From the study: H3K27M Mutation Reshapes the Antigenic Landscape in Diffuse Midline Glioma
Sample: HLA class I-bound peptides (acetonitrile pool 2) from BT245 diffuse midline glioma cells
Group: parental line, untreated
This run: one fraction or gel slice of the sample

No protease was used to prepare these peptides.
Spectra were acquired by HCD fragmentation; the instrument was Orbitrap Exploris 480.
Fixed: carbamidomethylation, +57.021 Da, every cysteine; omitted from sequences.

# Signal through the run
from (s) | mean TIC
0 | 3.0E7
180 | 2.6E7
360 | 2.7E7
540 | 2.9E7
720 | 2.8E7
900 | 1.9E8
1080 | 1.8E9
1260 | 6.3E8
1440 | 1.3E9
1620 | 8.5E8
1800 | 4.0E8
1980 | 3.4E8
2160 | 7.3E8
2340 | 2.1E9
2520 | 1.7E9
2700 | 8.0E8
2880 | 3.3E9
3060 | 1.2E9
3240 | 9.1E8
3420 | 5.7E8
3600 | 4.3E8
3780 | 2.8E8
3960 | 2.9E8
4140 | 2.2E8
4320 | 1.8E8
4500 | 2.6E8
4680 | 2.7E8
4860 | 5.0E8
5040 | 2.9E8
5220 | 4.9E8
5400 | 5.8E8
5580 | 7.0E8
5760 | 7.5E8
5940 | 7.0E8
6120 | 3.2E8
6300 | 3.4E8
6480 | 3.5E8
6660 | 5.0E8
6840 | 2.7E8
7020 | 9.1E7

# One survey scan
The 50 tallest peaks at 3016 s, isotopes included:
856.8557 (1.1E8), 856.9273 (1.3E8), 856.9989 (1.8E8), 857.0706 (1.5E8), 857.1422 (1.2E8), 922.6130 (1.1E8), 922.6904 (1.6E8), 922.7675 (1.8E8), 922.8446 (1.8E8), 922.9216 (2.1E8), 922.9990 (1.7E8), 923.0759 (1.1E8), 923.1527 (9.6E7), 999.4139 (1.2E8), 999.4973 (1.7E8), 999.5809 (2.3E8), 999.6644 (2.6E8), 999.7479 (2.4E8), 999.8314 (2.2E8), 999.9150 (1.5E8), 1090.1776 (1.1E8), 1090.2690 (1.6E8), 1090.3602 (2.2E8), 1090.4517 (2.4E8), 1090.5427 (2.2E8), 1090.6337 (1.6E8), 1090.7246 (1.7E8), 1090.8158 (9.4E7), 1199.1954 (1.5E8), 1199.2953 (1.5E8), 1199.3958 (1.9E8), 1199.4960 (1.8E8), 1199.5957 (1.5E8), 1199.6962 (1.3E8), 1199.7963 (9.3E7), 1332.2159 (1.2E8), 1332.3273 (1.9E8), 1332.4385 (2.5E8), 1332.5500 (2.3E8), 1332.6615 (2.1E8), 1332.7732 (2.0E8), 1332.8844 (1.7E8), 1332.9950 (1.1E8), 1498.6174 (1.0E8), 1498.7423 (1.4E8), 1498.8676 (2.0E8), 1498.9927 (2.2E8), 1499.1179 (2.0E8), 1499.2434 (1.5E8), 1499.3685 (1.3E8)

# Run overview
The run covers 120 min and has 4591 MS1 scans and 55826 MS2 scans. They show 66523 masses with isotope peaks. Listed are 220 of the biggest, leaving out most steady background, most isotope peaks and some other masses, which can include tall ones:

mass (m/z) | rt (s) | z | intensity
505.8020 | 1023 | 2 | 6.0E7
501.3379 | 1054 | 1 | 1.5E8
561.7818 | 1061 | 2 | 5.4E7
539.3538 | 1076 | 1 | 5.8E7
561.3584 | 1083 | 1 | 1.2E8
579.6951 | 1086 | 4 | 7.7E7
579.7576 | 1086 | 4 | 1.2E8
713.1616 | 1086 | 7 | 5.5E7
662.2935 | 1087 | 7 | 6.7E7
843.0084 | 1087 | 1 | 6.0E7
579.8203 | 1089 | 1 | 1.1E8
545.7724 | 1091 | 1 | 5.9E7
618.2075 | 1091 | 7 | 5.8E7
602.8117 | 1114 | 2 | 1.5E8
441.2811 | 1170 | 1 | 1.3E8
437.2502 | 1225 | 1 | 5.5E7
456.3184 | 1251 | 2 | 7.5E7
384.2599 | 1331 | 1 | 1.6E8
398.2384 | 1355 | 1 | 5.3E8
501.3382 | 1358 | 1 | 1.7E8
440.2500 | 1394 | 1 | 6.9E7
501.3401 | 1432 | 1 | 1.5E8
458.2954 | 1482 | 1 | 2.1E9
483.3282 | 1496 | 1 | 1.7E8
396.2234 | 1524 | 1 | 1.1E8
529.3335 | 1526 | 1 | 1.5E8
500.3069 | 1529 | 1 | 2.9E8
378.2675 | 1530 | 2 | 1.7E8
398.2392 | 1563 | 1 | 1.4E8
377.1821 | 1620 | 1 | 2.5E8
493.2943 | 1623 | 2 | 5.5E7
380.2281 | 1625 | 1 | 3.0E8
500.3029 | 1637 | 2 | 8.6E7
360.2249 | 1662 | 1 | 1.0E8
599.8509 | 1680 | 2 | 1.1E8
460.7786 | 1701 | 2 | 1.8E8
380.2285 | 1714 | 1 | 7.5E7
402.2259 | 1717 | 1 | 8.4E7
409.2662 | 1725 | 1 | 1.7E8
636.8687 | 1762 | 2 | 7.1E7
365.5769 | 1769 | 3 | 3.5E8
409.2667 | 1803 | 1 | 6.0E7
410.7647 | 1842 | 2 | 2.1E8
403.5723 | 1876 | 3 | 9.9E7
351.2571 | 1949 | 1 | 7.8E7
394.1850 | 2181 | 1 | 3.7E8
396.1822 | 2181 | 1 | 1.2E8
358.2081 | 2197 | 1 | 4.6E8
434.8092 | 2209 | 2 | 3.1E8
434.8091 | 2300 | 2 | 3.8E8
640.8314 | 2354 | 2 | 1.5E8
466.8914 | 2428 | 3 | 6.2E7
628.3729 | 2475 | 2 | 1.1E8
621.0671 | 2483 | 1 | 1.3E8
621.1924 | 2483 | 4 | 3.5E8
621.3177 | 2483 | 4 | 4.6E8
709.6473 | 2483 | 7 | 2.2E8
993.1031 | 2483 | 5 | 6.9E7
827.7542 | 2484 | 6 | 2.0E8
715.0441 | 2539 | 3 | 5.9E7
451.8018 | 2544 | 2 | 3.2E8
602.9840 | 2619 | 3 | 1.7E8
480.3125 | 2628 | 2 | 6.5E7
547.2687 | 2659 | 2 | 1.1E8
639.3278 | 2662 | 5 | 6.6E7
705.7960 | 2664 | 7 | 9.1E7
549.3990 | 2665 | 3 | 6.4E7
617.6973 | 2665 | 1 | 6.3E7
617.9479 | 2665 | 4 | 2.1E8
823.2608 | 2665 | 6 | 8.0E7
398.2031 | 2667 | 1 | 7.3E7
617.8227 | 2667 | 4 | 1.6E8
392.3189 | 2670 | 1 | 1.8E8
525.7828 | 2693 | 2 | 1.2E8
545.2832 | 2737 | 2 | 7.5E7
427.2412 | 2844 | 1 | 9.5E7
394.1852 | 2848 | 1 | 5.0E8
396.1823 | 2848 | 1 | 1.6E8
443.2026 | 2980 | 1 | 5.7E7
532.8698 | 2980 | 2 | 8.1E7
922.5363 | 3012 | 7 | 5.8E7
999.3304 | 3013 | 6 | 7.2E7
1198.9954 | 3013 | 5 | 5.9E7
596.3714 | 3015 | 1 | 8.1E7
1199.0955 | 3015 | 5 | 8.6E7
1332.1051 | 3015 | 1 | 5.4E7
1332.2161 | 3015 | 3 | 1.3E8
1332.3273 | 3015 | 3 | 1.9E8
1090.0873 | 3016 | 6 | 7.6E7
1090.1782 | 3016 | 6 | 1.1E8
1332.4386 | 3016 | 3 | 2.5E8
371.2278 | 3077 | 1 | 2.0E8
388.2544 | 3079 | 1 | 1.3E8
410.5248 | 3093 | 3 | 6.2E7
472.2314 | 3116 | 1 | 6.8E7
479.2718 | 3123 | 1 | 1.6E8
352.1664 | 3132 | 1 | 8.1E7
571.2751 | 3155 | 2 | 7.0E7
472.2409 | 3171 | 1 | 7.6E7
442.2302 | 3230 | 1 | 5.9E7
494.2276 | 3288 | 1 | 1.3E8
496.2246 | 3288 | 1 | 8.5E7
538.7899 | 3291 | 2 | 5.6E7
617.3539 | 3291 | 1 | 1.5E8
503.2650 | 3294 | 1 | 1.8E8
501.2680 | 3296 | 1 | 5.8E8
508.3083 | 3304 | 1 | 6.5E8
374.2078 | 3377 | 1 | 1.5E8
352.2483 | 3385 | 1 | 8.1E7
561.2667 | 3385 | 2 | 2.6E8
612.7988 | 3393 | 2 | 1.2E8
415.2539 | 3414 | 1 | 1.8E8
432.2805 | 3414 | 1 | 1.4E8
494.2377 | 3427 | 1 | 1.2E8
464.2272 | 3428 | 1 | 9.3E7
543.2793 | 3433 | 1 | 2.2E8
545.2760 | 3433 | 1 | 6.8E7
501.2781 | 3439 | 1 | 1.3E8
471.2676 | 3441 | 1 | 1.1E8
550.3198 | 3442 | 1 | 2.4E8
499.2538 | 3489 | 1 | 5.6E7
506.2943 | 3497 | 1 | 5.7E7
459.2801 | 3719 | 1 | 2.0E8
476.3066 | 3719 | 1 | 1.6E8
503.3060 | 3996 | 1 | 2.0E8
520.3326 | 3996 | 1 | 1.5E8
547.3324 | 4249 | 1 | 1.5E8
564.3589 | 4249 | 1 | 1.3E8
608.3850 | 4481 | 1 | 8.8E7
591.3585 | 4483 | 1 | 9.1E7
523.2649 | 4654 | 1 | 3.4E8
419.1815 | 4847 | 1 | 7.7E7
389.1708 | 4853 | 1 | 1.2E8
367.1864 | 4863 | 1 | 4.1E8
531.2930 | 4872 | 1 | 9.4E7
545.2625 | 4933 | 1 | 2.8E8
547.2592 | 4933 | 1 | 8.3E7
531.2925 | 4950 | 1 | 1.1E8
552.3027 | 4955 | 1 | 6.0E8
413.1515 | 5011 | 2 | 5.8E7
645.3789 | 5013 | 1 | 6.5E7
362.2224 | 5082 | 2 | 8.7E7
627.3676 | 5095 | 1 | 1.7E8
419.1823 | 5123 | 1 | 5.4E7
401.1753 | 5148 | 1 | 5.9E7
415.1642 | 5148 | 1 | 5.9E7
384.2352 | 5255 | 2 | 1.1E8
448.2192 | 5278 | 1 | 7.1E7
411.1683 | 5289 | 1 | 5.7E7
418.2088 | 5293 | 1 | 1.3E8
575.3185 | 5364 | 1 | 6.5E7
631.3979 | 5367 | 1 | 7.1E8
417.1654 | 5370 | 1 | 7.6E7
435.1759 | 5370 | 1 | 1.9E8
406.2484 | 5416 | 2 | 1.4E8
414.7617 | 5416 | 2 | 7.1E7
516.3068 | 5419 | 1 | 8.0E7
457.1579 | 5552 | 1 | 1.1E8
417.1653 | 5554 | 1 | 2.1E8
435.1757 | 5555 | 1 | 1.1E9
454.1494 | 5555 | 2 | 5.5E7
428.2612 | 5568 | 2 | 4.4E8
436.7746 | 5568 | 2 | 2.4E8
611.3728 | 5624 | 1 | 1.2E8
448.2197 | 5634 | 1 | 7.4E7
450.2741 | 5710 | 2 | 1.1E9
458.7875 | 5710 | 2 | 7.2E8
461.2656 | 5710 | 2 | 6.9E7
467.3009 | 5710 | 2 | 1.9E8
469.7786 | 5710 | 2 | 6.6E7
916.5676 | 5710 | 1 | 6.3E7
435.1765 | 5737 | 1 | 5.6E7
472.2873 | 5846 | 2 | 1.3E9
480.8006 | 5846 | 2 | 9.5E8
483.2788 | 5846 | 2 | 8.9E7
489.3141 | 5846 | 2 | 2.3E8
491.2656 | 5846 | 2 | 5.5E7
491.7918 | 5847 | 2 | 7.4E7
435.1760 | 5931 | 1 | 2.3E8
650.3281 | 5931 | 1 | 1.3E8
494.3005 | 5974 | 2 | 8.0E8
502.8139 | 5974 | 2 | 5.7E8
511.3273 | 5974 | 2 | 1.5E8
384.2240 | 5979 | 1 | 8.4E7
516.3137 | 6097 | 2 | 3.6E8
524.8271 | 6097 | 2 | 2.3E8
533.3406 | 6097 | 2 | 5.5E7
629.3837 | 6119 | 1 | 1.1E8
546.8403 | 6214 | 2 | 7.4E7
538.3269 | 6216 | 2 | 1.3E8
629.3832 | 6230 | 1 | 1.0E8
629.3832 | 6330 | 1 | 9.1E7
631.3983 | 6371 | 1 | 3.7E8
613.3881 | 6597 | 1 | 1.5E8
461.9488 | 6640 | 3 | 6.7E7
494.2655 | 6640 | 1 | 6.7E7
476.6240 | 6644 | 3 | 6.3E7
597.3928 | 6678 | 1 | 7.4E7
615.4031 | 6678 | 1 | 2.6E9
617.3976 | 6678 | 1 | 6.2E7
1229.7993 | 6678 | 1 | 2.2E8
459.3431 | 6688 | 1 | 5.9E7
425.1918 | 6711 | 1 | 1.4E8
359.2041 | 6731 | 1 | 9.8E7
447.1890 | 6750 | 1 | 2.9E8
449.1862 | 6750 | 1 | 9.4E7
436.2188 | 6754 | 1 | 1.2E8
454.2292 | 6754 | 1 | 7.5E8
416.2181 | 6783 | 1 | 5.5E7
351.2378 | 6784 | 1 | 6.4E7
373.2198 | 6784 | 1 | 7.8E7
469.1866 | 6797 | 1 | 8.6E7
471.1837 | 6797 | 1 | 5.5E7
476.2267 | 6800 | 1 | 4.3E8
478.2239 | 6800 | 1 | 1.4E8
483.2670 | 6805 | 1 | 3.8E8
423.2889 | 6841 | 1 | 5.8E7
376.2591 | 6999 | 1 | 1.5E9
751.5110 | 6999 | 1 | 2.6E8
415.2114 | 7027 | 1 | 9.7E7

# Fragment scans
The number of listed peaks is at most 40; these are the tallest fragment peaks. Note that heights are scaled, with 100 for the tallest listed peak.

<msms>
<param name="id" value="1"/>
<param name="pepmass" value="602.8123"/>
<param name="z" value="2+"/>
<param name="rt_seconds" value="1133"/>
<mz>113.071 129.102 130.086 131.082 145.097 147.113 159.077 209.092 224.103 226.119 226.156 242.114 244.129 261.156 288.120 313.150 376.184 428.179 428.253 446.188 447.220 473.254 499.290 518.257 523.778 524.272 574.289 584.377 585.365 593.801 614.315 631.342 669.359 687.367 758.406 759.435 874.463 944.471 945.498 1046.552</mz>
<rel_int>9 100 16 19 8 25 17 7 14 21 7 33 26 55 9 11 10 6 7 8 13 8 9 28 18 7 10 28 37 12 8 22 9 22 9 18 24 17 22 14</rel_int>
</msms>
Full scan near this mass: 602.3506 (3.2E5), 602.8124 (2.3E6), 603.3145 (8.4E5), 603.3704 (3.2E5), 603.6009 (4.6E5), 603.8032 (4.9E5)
Sequence: GTTADKIAADNK (99%)
Protein: Immunoglobulin G-binding protein A (spa, P38507, Staphylococcus aureus), a common contaminant
Peaks accounted for:
mz,ion
129.102,y(1)-H2O
130.086,y(1)-NH3
131.082,a(2)
147.113,y(1)
159.077,b(2)
242.114,b(3)-H2O
244.129,y(2)-NH3
261.156,y(2)
288.120,int TAD
313.150,b(4)-H2O
376.184,y(3)
428.179,b(5)-H2O
428.253,int ADKI
446.188,b(5)
447.220,y(4)
473.254,y(9)^2
518.257,y(5)
523.778,y(10)^2
574.289,b(6)
614.315,y(6)-NH3
631.342,y(6)
669.359,b(7)-H2O
687.367,b(7)
758.406,b(8)
759.435,y(7)
874.463,y(8)
944.471,b(10)
945.498,y(9)
1046.552,y(10)

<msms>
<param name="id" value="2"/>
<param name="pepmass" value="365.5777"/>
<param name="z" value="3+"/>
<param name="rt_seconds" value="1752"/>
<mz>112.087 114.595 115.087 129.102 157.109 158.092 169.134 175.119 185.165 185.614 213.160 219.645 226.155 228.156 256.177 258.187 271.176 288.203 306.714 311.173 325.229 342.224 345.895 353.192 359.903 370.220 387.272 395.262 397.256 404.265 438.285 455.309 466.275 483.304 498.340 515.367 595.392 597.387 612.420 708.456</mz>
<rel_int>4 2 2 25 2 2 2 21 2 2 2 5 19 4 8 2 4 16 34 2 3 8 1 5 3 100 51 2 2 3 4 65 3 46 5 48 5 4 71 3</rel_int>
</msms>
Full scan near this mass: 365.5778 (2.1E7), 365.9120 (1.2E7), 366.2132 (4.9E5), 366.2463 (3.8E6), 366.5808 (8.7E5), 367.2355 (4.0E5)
Sequence: RVNIPKVLR (99%)
Protein: Clathrin heavy chain 1 (CLTC, Q00610) (or a close relative)
Peaks accounted for:
mz,ion
112.087,immonium R-NH3
157.109,y(1)-H2O
158.092,y(1)-NH3
175.119,y(1)
185.165,int VL-CO
185.614,b(3)^2
213.160,int VL
226.155,int PK
256.177,b(2)
258.187,y(4)^2
271.176,y(2)-NH3
288.203,y(2)
306.714,y(5)^2
342.224,a(3)
353.192,b(3)-NH3
359.903,prec-NH3^3
370.220,b(3)
387.272,y(3)
395.262,b(7)-H2O^2
404.265,b(7)^2
455.309,a(4)
466.275,b(4)-NH3
483.304,b(4)
498.340,y(4)-NH3
515.367,y(4)
595.392,y(5)-NH3
612.420,y(5)
708.456,b(6)

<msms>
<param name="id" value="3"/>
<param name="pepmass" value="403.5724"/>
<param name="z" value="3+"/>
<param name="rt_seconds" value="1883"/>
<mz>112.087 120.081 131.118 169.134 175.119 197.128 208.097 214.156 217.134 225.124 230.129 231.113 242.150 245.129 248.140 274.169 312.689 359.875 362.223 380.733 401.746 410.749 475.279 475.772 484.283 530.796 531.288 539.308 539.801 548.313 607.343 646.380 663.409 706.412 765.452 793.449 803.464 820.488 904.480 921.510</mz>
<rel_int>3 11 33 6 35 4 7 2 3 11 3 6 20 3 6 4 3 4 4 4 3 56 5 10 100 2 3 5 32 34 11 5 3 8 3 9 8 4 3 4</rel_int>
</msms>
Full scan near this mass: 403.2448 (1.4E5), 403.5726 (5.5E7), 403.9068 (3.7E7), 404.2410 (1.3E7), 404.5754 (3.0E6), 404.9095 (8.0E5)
Sequence: LQFPVGRVHR (99%)
Protein: Histone H2A type 1-D (H2AC7, P20671) (or a close relative)
Peaks accounted for:
mz,ion
112.087,immonium R-NH3
120.081,immonium F
169.134,int PV-CO
175.119,y(1)
197.128,int PV
214.156,a(2)
217.134,int FP-CO
225.124,b(2)-NH3
242.150,b(2)
245.129,int FP
274.169,y(7)^3
312.689,y(5)^2
362.223,y(6)^2
410.749,y(7)^2
475.772,y(8)-NH3^2
484.283,y(8)^2
539.801,y(9)-NH3^2
548.313,y(9)^2
607.343,y(5)-NH3
646.380,int PVGRVH
706.412,y(6)-NH3
803.464,y(7)-NH3
820.488,y(7)

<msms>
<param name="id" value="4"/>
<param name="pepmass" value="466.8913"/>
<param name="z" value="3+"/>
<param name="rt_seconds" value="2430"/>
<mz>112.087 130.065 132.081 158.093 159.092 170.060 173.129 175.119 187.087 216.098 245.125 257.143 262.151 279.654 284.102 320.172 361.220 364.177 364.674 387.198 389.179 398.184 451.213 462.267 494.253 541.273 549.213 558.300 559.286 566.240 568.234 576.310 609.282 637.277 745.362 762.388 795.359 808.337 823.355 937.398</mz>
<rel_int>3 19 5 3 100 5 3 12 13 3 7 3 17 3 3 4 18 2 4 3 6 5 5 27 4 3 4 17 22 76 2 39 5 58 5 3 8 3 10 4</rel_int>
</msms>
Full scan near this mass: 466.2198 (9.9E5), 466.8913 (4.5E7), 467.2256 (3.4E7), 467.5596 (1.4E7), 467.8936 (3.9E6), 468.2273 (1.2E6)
Sequence: RYMDAWNTVSR (99%)
Protein: Mitochondrial import inner membrane translocase subunit Tim13 (TIMM13, Q9Y5L4)
Peaks accounted for:
mz,ion
112.087,immonium R-NH3
158.093,y(1)-NH3
159.092,immonium W
175.119,y(1)
216.098,int NT
245.125,y(2)-NH3
262.151,y(2)
279.654,y(5)-H2O^2
320.172,b(2)
361.220,y(3)
451.213,b(3)
462.267,y(4)
549.213,b(4)-NH3
558.300,y(5)-H2O
559.286,y(5)-NH3
566.240,b(4)
576.310,y(5)
609.282,a(5)
637.277,b(5)
745.362,y(6)-NH3
762.388,y(6)
795.359,a(6)
823.355,b(6)
937.398,b(7)

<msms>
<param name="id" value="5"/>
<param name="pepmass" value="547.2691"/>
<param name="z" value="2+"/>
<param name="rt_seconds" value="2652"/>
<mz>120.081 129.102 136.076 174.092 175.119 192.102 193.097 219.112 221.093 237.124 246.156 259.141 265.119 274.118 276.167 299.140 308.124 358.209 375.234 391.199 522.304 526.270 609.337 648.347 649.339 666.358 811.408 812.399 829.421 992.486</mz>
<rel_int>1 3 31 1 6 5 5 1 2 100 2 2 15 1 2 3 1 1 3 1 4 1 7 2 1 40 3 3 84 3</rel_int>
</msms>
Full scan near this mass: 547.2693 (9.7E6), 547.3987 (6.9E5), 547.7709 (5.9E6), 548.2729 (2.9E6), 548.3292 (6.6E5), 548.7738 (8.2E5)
Sequence: TYYGSFVTR (99%)
Protein: Eukaryotic translation initiation factor 3 subunit H (EIF3H, O15372)
Peaks accounted for:
mz,ion
120.081,immonium F
136.076,immonium Y
175.119,y(1)
193.097,int YG-CO
221.093,int YG
237.124,a(2)
259.141,y(2)-NH3
265.119,b(2)
276.167,y(2)
308.124,int YGS
358.209,y(3)-NH3
375.234,y(3)
391.199,int GSFV
522.304,y(4)
609.337,y(5)
648.347,y(6)-H2O
666.358,y(6)
811.408,y(7)-H2O
812.399,y(7)-NH3
829.421,y(7)
992.486,y(8)

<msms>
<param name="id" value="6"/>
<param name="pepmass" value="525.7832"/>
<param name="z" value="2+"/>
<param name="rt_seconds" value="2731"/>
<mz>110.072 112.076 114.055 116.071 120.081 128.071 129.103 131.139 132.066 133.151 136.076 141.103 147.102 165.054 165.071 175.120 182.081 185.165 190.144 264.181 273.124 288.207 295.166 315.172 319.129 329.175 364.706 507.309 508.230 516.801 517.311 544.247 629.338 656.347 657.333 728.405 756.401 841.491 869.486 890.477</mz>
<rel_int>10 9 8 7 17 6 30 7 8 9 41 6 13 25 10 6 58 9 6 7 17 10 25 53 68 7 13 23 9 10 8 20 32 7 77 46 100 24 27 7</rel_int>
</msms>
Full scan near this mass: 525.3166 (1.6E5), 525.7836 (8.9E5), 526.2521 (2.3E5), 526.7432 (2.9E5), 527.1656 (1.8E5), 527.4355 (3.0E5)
Sequence: ASDRNIVLY (99%)
Protein: DDB1- and CUL4-associated factor 13 (DCAF13, Q9NV06)
Peaks accounted for:
mz,ion
136.076,immonium Y
182.081,y(1)
295.166,y(2)
544.247,b(5)
629.338,a(6)
657.333,b(6)
728.405,a(7)
756.401,b(7)
841.491,a(8)
869.486,b(8)

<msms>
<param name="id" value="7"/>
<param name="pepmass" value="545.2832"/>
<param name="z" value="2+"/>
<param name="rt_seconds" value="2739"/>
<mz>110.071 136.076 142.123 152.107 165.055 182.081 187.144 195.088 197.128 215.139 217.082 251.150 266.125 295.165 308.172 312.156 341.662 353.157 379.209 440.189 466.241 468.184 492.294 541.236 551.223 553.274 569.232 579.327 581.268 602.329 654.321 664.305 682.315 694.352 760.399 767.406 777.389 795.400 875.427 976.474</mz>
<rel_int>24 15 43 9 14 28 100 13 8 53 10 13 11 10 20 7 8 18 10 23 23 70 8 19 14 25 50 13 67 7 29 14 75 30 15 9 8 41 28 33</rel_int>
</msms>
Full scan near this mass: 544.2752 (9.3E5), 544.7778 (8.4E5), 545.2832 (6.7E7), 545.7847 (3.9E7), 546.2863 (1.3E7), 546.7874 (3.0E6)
Sequence: ITDSAGHILY (99%)
Protein: Transmembrane emp24 domain-containing protein 10 (TMED10, P49755)
Peaks accounted for:
mz,ion
110.071,immonium H
136.076,immonium Y
182.081,y(1)
187.144,a(2)
195.088,int GH
197.128,b(2)-H2O
215.139,b(2)
217.082,int TD
251.150,int HI
266.125,int AGH
295.165,y(2)
308.172,int GHI
312.156,b(3)-H2O
341.662,b(7)^2
353.157,int SAGH
379.209,int AGHI
602.329,y(5)
654.321,a(7)
664.305,b(7)-H2O
682.315,b(7)
760.399,y(7)
767.406,a(8)
777.389,b(8)-H2O
795.400,b(8)
875.427,y(8)
976.474,y(9)

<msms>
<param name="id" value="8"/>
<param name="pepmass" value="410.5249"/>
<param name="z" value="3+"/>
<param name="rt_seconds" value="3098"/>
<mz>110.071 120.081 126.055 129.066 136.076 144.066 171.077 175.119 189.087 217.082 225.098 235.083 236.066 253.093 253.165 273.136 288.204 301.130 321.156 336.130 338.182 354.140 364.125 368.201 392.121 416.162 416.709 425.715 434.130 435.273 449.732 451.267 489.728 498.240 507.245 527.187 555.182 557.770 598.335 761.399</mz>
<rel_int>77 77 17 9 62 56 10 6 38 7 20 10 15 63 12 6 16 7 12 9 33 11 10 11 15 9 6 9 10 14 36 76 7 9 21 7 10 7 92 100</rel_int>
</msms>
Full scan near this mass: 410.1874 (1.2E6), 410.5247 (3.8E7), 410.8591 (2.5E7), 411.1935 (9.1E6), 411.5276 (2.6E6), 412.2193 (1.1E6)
Sequence: DTDHYFLRY (99%)
Protein: GPI-anchor transamidase component PIGT (PIGT, Q969N2)
Peaks accounted for:
mz,ion
110.071,immonium H
120.081,immonium F
136.076,immonium Y
189.087,a(2)
217.082,b(2)
225.098,int DH-CO
253.093,int DH
273.136,int HY-CO
301.130,int HY
321.156,y(2)-NH3
336.130,int TDH-H2O
338.182,y(2)
354.140,int TDH
449.732,y(6)^2
451.267,y(3)
498.240,y(7)-H2O^2
507.245,y(7)^2
557.770,y(8)^2
598.335,y(4)
761.399,y(5)

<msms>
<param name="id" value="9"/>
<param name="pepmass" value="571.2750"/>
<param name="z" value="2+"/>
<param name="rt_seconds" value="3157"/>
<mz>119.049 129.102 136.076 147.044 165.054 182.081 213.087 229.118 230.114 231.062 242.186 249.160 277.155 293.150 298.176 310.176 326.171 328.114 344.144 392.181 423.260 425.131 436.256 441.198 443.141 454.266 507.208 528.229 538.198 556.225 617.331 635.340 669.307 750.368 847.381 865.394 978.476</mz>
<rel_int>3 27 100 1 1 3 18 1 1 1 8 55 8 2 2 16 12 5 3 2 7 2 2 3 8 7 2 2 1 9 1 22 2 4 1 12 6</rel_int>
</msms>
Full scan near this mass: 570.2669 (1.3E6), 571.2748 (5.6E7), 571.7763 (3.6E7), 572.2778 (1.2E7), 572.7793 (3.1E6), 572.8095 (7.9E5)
Sequence: YLDDPDLKY (99%)
Protein: DNA (cytosine-5)-methyltransferase 1 (DNMT1, P26358)
Peaks accounted for:
mz,ion
136.076,immonium Y
182.081,y(1)
213.087,int DP
229.118,int LD
231.062,int DD
242.186,int LK
249.160,a(2)
277.155,b(2)
293.150,y(2)-NH3
310.176,y(2)
326.171,int PDL
328.114,int DDP
344.144,int LDD
392.181,b(3)
423.260,y(3)
441.198,int LDDP
443.141,int DDPD
454.266,int PDLK
507.208,b(4)
617.331,y(5)-H2O
635.340,y(5)
750.368,y(6)
847.381,y(7)-H2O
865.394,y(7)
978.476,y(8)

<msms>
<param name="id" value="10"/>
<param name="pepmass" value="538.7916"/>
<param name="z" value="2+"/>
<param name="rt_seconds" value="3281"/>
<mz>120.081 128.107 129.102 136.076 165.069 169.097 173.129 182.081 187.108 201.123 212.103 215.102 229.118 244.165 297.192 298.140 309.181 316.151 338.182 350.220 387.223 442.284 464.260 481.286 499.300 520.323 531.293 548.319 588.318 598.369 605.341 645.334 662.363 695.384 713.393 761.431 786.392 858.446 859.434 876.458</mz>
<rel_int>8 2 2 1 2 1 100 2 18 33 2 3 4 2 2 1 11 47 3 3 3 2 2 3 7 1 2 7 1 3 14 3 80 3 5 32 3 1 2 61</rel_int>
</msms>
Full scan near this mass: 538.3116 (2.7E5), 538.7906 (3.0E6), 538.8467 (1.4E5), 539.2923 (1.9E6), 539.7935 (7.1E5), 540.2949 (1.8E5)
Sequence: SLDVGGPLRY (99%)
Protein: Peroxisomal membrane protein 2 (PXMP2, Q9NR77)
Peaks accounted for:
mz,ion
136.076,immonium Y
173.129,a(2)
182.081,y(1)
187.108,int DV-CO
201.123,b(2)
212.103,int GGP
215.102,int DV
229.118,int LD
298.140,b(3)-H2O
316.151,b(3)
338.182,y(2)
531.293,y(4)-NH3
548.319,y(4)
588.318,y(5)-NH3
605.341,y(5)
645.334,y(6)-NH3
662.363,y(6)
761.431,y(7)
858.446,y(8)-H2O
859.434,y(8)-NH3
876.458,y(8)

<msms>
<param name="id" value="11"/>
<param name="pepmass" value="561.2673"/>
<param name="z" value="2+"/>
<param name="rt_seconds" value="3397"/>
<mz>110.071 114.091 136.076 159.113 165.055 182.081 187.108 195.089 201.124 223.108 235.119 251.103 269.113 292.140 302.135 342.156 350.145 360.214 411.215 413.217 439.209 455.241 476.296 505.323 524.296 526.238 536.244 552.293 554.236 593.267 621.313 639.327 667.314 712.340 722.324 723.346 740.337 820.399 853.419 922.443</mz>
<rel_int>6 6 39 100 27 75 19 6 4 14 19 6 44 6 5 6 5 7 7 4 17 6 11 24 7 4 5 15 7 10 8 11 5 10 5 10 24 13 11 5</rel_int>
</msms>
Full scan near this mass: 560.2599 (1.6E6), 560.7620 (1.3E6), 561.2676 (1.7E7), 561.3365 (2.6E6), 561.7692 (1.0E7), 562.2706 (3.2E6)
Sequence: SVDPHGFISY (99%)
Protein: Mitochondrial import inner membrane translocase subunit TIM50 (TIMM50, Q3ZCQ8)
Peaks accounted for:
mz,ion
110.071,immonium H
136.076,immonium Y
159.113,a(2)
182.081,y(1)
187.108,b(2)
195.089,int HG
201.124,int IS
235.119,int PH
251.103,y(2)-H2O
269.113,y(2)
292.140,int PHG
302.135,b(3)
342.156,int HGF
350.145,int DPH
439.209,int PHGF
455.241,int HGFI
536.244,b(5)
552.293,int PHGFI
593.267,b(6)
639.327,int PHGFIS
712.340,a(7)
722.324,b(7)-H2O
723.346,y(6)
740.337,b(7)
820.399,y(7)
853.419,b(8)
922.443,b(9)-H2O

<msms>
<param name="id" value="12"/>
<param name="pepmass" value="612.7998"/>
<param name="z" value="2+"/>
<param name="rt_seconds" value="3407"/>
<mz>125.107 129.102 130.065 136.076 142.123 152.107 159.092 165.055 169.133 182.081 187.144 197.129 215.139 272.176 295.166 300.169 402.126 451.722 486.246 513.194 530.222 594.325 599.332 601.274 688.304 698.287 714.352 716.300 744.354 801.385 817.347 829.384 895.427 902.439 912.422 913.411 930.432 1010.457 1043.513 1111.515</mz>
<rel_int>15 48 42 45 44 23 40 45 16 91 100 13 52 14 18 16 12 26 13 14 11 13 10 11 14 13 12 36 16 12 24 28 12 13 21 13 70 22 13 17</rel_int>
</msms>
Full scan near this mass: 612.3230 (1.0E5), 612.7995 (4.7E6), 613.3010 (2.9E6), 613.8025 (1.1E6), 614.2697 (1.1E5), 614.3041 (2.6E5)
Sequence: LTDDGNKWLY (99%)
Protein: 26S proteasome non-ATPase regulatory subunit 2 (PSMD2, Q13200)
Peaks accounted for:
mz,ion
136.076,immonium Y
159.092,immonium W
182.081,y(1)
187.144,a(2)
197.129,b(2)-H2O
215.139,b(2)
272.176,int WL-CO
295.166,y(2)
300.169,int WL
402.126,int DDGN
486.246,int GNKW
744.354,b(7)
895.427,y(7)
902.439,a(8)
912.422,b(8)-H2O
913.411,b(8)-NH3
930.432,b(8)
1010.457,y(8)
1043.513,b(9)
1111.515,y(9)

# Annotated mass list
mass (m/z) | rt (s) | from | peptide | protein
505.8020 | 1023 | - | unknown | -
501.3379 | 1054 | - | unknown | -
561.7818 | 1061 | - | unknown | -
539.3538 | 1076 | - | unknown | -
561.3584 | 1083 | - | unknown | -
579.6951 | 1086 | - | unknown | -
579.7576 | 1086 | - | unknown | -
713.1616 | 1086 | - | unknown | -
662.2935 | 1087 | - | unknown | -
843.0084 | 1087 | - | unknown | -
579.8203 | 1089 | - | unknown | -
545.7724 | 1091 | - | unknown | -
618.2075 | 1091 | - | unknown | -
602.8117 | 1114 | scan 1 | GTTADKIAADNK | spa of Staphylococcus aureus, a contaminant
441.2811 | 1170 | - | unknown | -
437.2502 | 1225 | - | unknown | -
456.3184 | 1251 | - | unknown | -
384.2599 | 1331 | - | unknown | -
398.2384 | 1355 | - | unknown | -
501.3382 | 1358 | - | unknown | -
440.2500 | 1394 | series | probably a PEG-type polymer or detergent, one of a series with steps of C2H4O | -
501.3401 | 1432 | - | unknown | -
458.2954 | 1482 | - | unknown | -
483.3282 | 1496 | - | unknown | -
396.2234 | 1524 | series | probably a PEG-type polymer or detergent, one of a series with steps of C2H4O | -
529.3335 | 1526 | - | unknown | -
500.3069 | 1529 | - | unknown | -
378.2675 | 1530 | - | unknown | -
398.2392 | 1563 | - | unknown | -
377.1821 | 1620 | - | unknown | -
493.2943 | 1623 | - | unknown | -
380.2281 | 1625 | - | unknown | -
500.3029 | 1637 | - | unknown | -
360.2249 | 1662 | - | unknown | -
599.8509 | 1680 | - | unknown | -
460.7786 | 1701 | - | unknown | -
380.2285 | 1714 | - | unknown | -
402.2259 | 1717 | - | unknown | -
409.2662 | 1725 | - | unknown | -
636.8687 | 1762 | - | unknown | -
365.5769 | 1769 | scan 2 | RVNIPKVLR | CLTC (or a close relative)
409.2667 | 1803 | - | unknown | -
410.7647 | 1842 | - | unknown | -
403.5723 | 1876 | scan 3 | LQFPVGRVHR | H2AC7 (or a close relative)
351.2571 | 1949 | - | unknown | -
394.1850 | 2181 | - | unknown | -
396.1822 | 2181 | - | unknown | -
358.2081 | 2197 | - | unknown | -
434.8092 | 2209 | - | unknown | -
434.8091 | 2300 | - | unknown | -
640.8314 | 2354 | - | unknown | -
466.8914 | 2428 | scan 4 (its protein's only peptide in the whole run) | RYMDAWNTVSR | TIMM13 (rests on one peptide)
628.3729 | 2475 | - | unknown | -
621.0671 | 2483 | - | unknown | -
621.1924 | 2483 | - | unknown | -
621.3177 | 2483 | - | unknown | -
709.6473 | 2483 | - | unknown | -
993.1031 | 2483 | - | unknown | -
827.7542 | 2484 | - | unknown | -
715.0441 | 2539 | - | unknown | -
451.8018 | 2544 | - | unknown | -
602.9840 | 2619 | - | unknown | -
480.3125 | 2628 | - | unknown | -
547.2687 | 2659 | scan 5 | TYYGSFVTR | EIF3H
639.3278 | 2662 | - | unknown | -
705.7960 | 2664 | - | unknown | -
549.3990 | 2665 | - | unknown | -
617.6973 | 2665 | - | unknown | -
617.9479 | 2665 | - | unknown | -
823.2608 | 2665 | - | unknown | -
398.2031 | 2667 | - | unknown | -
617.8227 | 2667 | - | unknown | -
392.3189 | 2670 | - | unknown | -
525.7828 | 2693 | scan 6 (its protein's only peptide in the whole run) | ASDRNIVLY | DCAF13 (rests on one peptide)
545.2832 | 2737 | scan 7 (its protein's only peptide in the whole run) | ITDSAGHILY | TMED10 (rests on one peptide)
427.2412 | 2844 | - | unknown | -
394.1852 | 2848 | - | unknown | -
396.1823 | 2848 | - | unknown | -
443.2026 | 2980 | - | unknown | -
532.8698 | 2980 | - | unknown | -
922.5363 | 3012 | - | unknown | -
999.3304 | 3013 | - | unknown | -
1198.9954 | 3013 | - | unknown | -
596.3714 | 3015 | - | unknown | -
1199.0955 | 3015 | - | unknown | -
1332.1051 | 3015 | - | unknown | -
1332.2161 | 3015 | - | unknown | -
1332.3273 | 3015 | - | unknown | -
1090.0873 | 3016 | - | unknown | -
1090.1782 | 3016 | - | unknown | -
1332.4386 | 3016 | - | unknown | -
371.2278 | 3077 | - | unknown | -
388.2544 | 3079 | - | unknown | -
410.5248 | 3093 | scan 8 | DTDHYFLRY | PIGT
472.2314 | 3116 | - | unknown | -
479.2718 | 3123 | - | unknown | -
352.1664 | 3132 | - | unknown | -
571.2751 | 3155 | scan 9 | YLDDPDLKY | DNMT1
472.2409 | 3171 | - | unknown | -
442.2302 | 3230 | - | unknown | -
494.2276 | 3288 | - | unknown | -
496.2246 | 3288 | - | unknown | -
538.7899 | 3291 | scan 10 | SLDVGGPLRY | PXMP2
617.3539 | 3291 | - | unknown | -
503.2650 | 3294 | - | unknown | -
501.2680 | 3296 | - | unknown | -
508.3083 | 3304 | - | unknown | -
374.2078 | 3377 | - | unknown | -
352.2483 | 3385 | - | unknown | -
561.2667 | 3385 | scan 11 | SVDPHGFISY | TIMM50
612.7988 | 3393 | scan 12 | LTDDGNKWLY | PSMD2
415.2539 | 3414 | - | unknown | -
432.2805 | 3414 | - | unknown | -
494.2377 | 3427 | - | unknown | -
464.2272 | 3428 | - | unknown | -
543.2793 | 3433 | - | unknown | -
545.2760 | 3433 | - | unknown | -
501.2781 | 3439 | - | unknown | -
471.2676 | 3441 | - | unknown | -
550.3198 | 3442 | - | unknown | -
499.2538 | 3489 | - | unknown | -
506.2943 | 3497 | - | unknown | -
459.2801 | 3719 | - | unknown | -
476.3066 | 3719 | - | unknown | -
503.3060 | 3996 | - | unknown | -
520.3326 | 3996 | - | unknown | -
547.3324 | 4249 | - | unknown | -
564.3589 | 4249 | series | probably a PEG-type polymer or detergent, one of a series with steps of C2H4O | -
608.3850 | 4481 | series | probably a PEG-type polymer or detergent, one of a series with steps of C2H4O | -
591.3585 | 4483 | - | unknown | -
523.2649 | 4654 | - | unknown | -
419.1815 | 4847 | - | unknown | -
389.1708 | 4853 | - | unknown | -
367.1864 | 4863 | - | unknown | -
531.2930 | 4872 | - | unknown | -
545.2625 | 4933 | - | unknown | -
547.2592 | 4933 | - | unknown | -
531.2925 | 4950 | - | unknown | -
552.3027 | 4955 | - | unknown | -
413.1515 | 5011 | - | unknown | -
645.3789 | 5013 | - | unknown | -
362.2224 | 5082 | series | probably a PEG-type polymer or detergent, one of a series with steps of C2H4O | -
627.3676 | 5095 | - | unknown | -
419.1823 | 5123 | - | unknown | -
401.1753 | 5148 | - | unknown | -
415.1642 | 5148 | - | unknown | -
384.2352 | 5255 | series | probably a PEG-type polymer or detergent, one of a series with steps of C2H4O | -
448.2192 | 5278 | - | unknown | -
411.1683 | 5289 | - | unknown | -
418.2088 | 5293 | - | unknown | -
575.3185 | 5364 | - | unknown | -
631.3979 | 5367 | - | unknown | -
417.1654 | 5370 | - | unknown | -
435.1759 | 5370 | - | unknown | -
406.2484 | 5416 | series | probably a PEG-type polymer or detergent, one of a series with steps of C2H4O | -
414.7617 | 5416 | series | probably a PEG-type polymer or detergent, one of a series with steps of C2H4O | -
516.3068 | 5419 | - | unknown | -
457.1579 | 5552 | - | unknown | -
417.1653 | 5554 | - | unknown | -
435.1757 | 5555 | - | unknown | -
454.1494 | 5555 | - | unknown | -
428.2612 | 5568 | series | probably a PEG-type polymer or detergent, one of a series with steps of C2H4O | -
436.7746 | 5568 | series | probably a PEG-type polymer or detergent, one of a series with steps of C2H4O | -
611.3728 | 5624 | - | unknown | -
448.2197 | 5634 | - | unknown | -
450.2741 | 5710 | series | probably a PEG-type polymer or detergent, one of a series with steps of C2H4O | -
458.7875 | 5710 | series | probably a PEG-type polymer or detergent, one of a series with steps of C2H4O | -
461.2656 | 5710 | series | probably a PEG-type polymer or detergent, one of a series with steps of C2H4O | -
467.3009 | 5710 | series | probably a PEG-type polymer or detergent, one of a series with steps of C2H4O | -
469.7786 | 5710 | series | probably a PEG-type polymer or detergent, one of a series with steps of C2H4O | -
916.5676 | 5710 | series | probably a PEG-type polymer or detergent, one of a series with steps of C2H4O | -
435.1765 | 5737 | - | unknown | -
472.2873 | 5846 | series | probably a PEG-type polymer or detergent, one of a series with steps of C2H4O | -
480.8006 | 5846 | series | probably a PEG-type polymer or detergent, one of a series with steps of C2H4O | -
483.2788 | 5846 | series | probably a PEG-type polymer or detergent, one of a series with steps of C2H4O | -
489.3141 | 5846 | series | probably a PEG-type polymer or detergent, one of a series with steps of C2H4O | -
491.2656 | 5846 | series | probably a PEG-type polymer or detergent, one of a series with steps of C2H4O | -
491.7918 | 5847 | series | probably a PEG-type polymer or detergent, one of a series with steps of C2H4O | -
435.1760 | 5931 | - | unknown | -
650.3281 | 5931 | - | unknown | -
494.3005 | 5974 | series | probably a PEG-type polymer or detergent, one of a series with steps of C2H4O | -
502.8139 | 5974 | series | probably a PEG-type polymer or detergent, one of a series with steps of C2H4O | -
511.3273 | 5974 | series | probably a PEG-type polymer or detergent, one of a series with steps of C2H4O | -
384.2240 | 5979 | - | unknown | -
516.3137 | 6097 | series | probably a PEG-type polymer or detergent, one of a series with steps of C2H4O | -
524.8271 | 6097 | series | probably a PEG-type polymer or detergent, one of a series with steps of C2H4O | -
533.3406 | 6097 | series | probably a PEG-type polymer or detergent, one of a series with steps of C2H4O | -
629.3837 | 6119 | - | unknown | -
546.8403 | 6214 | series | probably a PEG-type polymer or detergent, one of a series with steps of C2H4O | -
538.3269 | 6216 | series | probably a PEG-type polymer or detergent, one of a series with steps of C2H4O | -
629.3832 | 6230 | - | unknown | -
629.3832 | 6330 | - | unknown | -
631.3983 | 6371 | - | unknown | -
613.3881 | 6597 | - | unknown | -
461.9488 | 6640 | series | probably a PEG-type polymer or detergent, one of a series with steps of C2H4O | -
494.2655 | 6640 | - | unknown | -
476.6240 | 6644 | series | probably a PEG-type polymer or detergent, one of a series with steps of C2H4O | -
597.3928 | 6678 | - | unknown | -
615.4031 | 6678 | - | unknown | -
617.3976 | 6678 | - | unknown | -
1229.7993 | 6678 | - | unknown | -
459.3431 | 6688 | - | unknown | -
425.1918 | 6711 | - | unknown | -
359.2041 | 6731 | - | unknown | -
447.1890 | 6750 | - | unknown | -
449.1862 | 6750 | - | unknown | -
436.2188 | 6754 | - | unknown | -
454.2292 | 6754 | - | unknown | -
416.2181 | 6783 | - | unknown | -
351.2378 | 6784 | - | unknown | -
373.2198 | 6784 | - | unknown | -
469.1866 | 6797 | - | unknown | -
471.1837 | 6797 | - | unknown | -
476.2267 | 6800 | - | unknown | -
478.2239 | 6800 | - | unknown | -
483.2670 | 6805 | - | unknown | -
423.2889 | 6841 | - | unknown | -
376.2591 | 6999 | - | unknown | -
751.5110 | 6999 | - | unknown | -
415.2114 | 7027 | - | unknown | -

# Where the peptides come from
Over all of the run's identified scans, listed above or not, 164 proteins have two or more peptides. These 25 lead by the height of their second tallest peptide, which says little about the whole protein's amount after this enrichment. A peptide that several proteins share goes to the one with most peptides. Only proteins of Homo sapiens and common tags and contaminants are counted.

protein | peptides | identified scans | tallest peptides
Immunoglobulin G-binding protein A (spa, P38507, Staphylococcus aureus), a common contaminant | 12 | 29 | 1.5E8 3.2E7 4.5E6
DNA (cytosine-5)-methyltransferase 1 (DNMT1, P26358) | 2 | 9 | 7.0E7 2.7E7
Serine/threonine-protein kinase PLK1 (PLK1, P53350) | 2 | 8 | 4.5E7 1.5E7
Histone H3.3 (H3-3A, P84243) (or a close relative) | 5 | 15 | 1.5E7 1.3E7 1.4E6
Vimentin (VIM, P08670) | 16 | 22 | 3.4E7 1.1E7 9.7E6
Trafficking protein particle complex subunit 5 (TRAPPC5, Q8IUR0) | 2 | 8 | 2.1E7 8.2E6
Large ribosomal subunit protein uL14 (RPL23, P62829) | 2 | 9 | 1.8E7 6.7E6
rRNA 2'-O-methyltransferase fibrillarin (FBL, P22087) | 2 | 6 | 4.4E7 6.7E6
Histone H2A type 1-D (H2AC7, P20671) (or a close relative) | 7 | 24 | 9.9E7 6.5E6 4.9E6
tRNA N(3)-cytidine methyltransferase METTL2A (METTL2A, Q96IZ6) | 2 | 6 | 9.1E6 6.1E6
Small ribosomal subunit protein uS14 (RPS29, P62273) | 2 | 8 | 1.2E7 5.9E6
Elongation factor 1-alpha 1 (EEF1A1, P68104) (or a close relative) | 14 | 29 | 6.9E6 5.5E6 2.5E6
Integrin beta-1 (ITGB1, P05556) | 2 | 8 | 3.7E7 5.1E6
Eukaryotic translation initiation factor 1 (EIF1, P41567) | 2 | 4 | 5.5E6 4.8E6
Macrophage migration inhibitory factor (MIF, P14174) | 4 | 15 | 6.9E6 4.5E6 9.8E5
Cyclin-dependent kinases regulatory subunit 2 (CKS2, P33552) | 3 | 8 | 1.1E7 4.5E6 2.5E6
Stathmin (STMN1, P16949) | 7 | 11 | 5.7E6 4.4E6 3.2E6
Proliferating cell nuclear antigen (PCNA, P12004) | 2 | 9 | 1.0E7 4.4E6
Neutral alpha-glucosidase AB (GANAB, Q14697) | 3 | 7 | 2.0E7 4.1E6 2.5E6
ATP-dependent RNA helicase DDX24 (DDX24, Q9GZR7) | 2 | 5 | 1.6E7 4.1E6
RING-type E3 ubiquitin-protein ligase PPIL2 (PPIL2, Q13356) | 2 | 5 | 6.8E6 3.5E6
Ribonucleoside-diphosphate reductase large subunit (RRM1, P23921) | 4 | 15 | 1.5E7 3.0E6 1.1E6
Actin, cytoplasmic 2 (ACTG1, P63261) (or a close relative) | 7 | 14 | 8.8E6 3.0E6 1.6E6
10 kDa heat shock protein, mitochondrial (HSPE1, P61604) | 2 | 6 | 2.2E7 3.0E6
Large ribosomal subunit protein eL30 (RPL30, P62888) | 3 | 9 | 1.1E7 2.7E6 2.2E6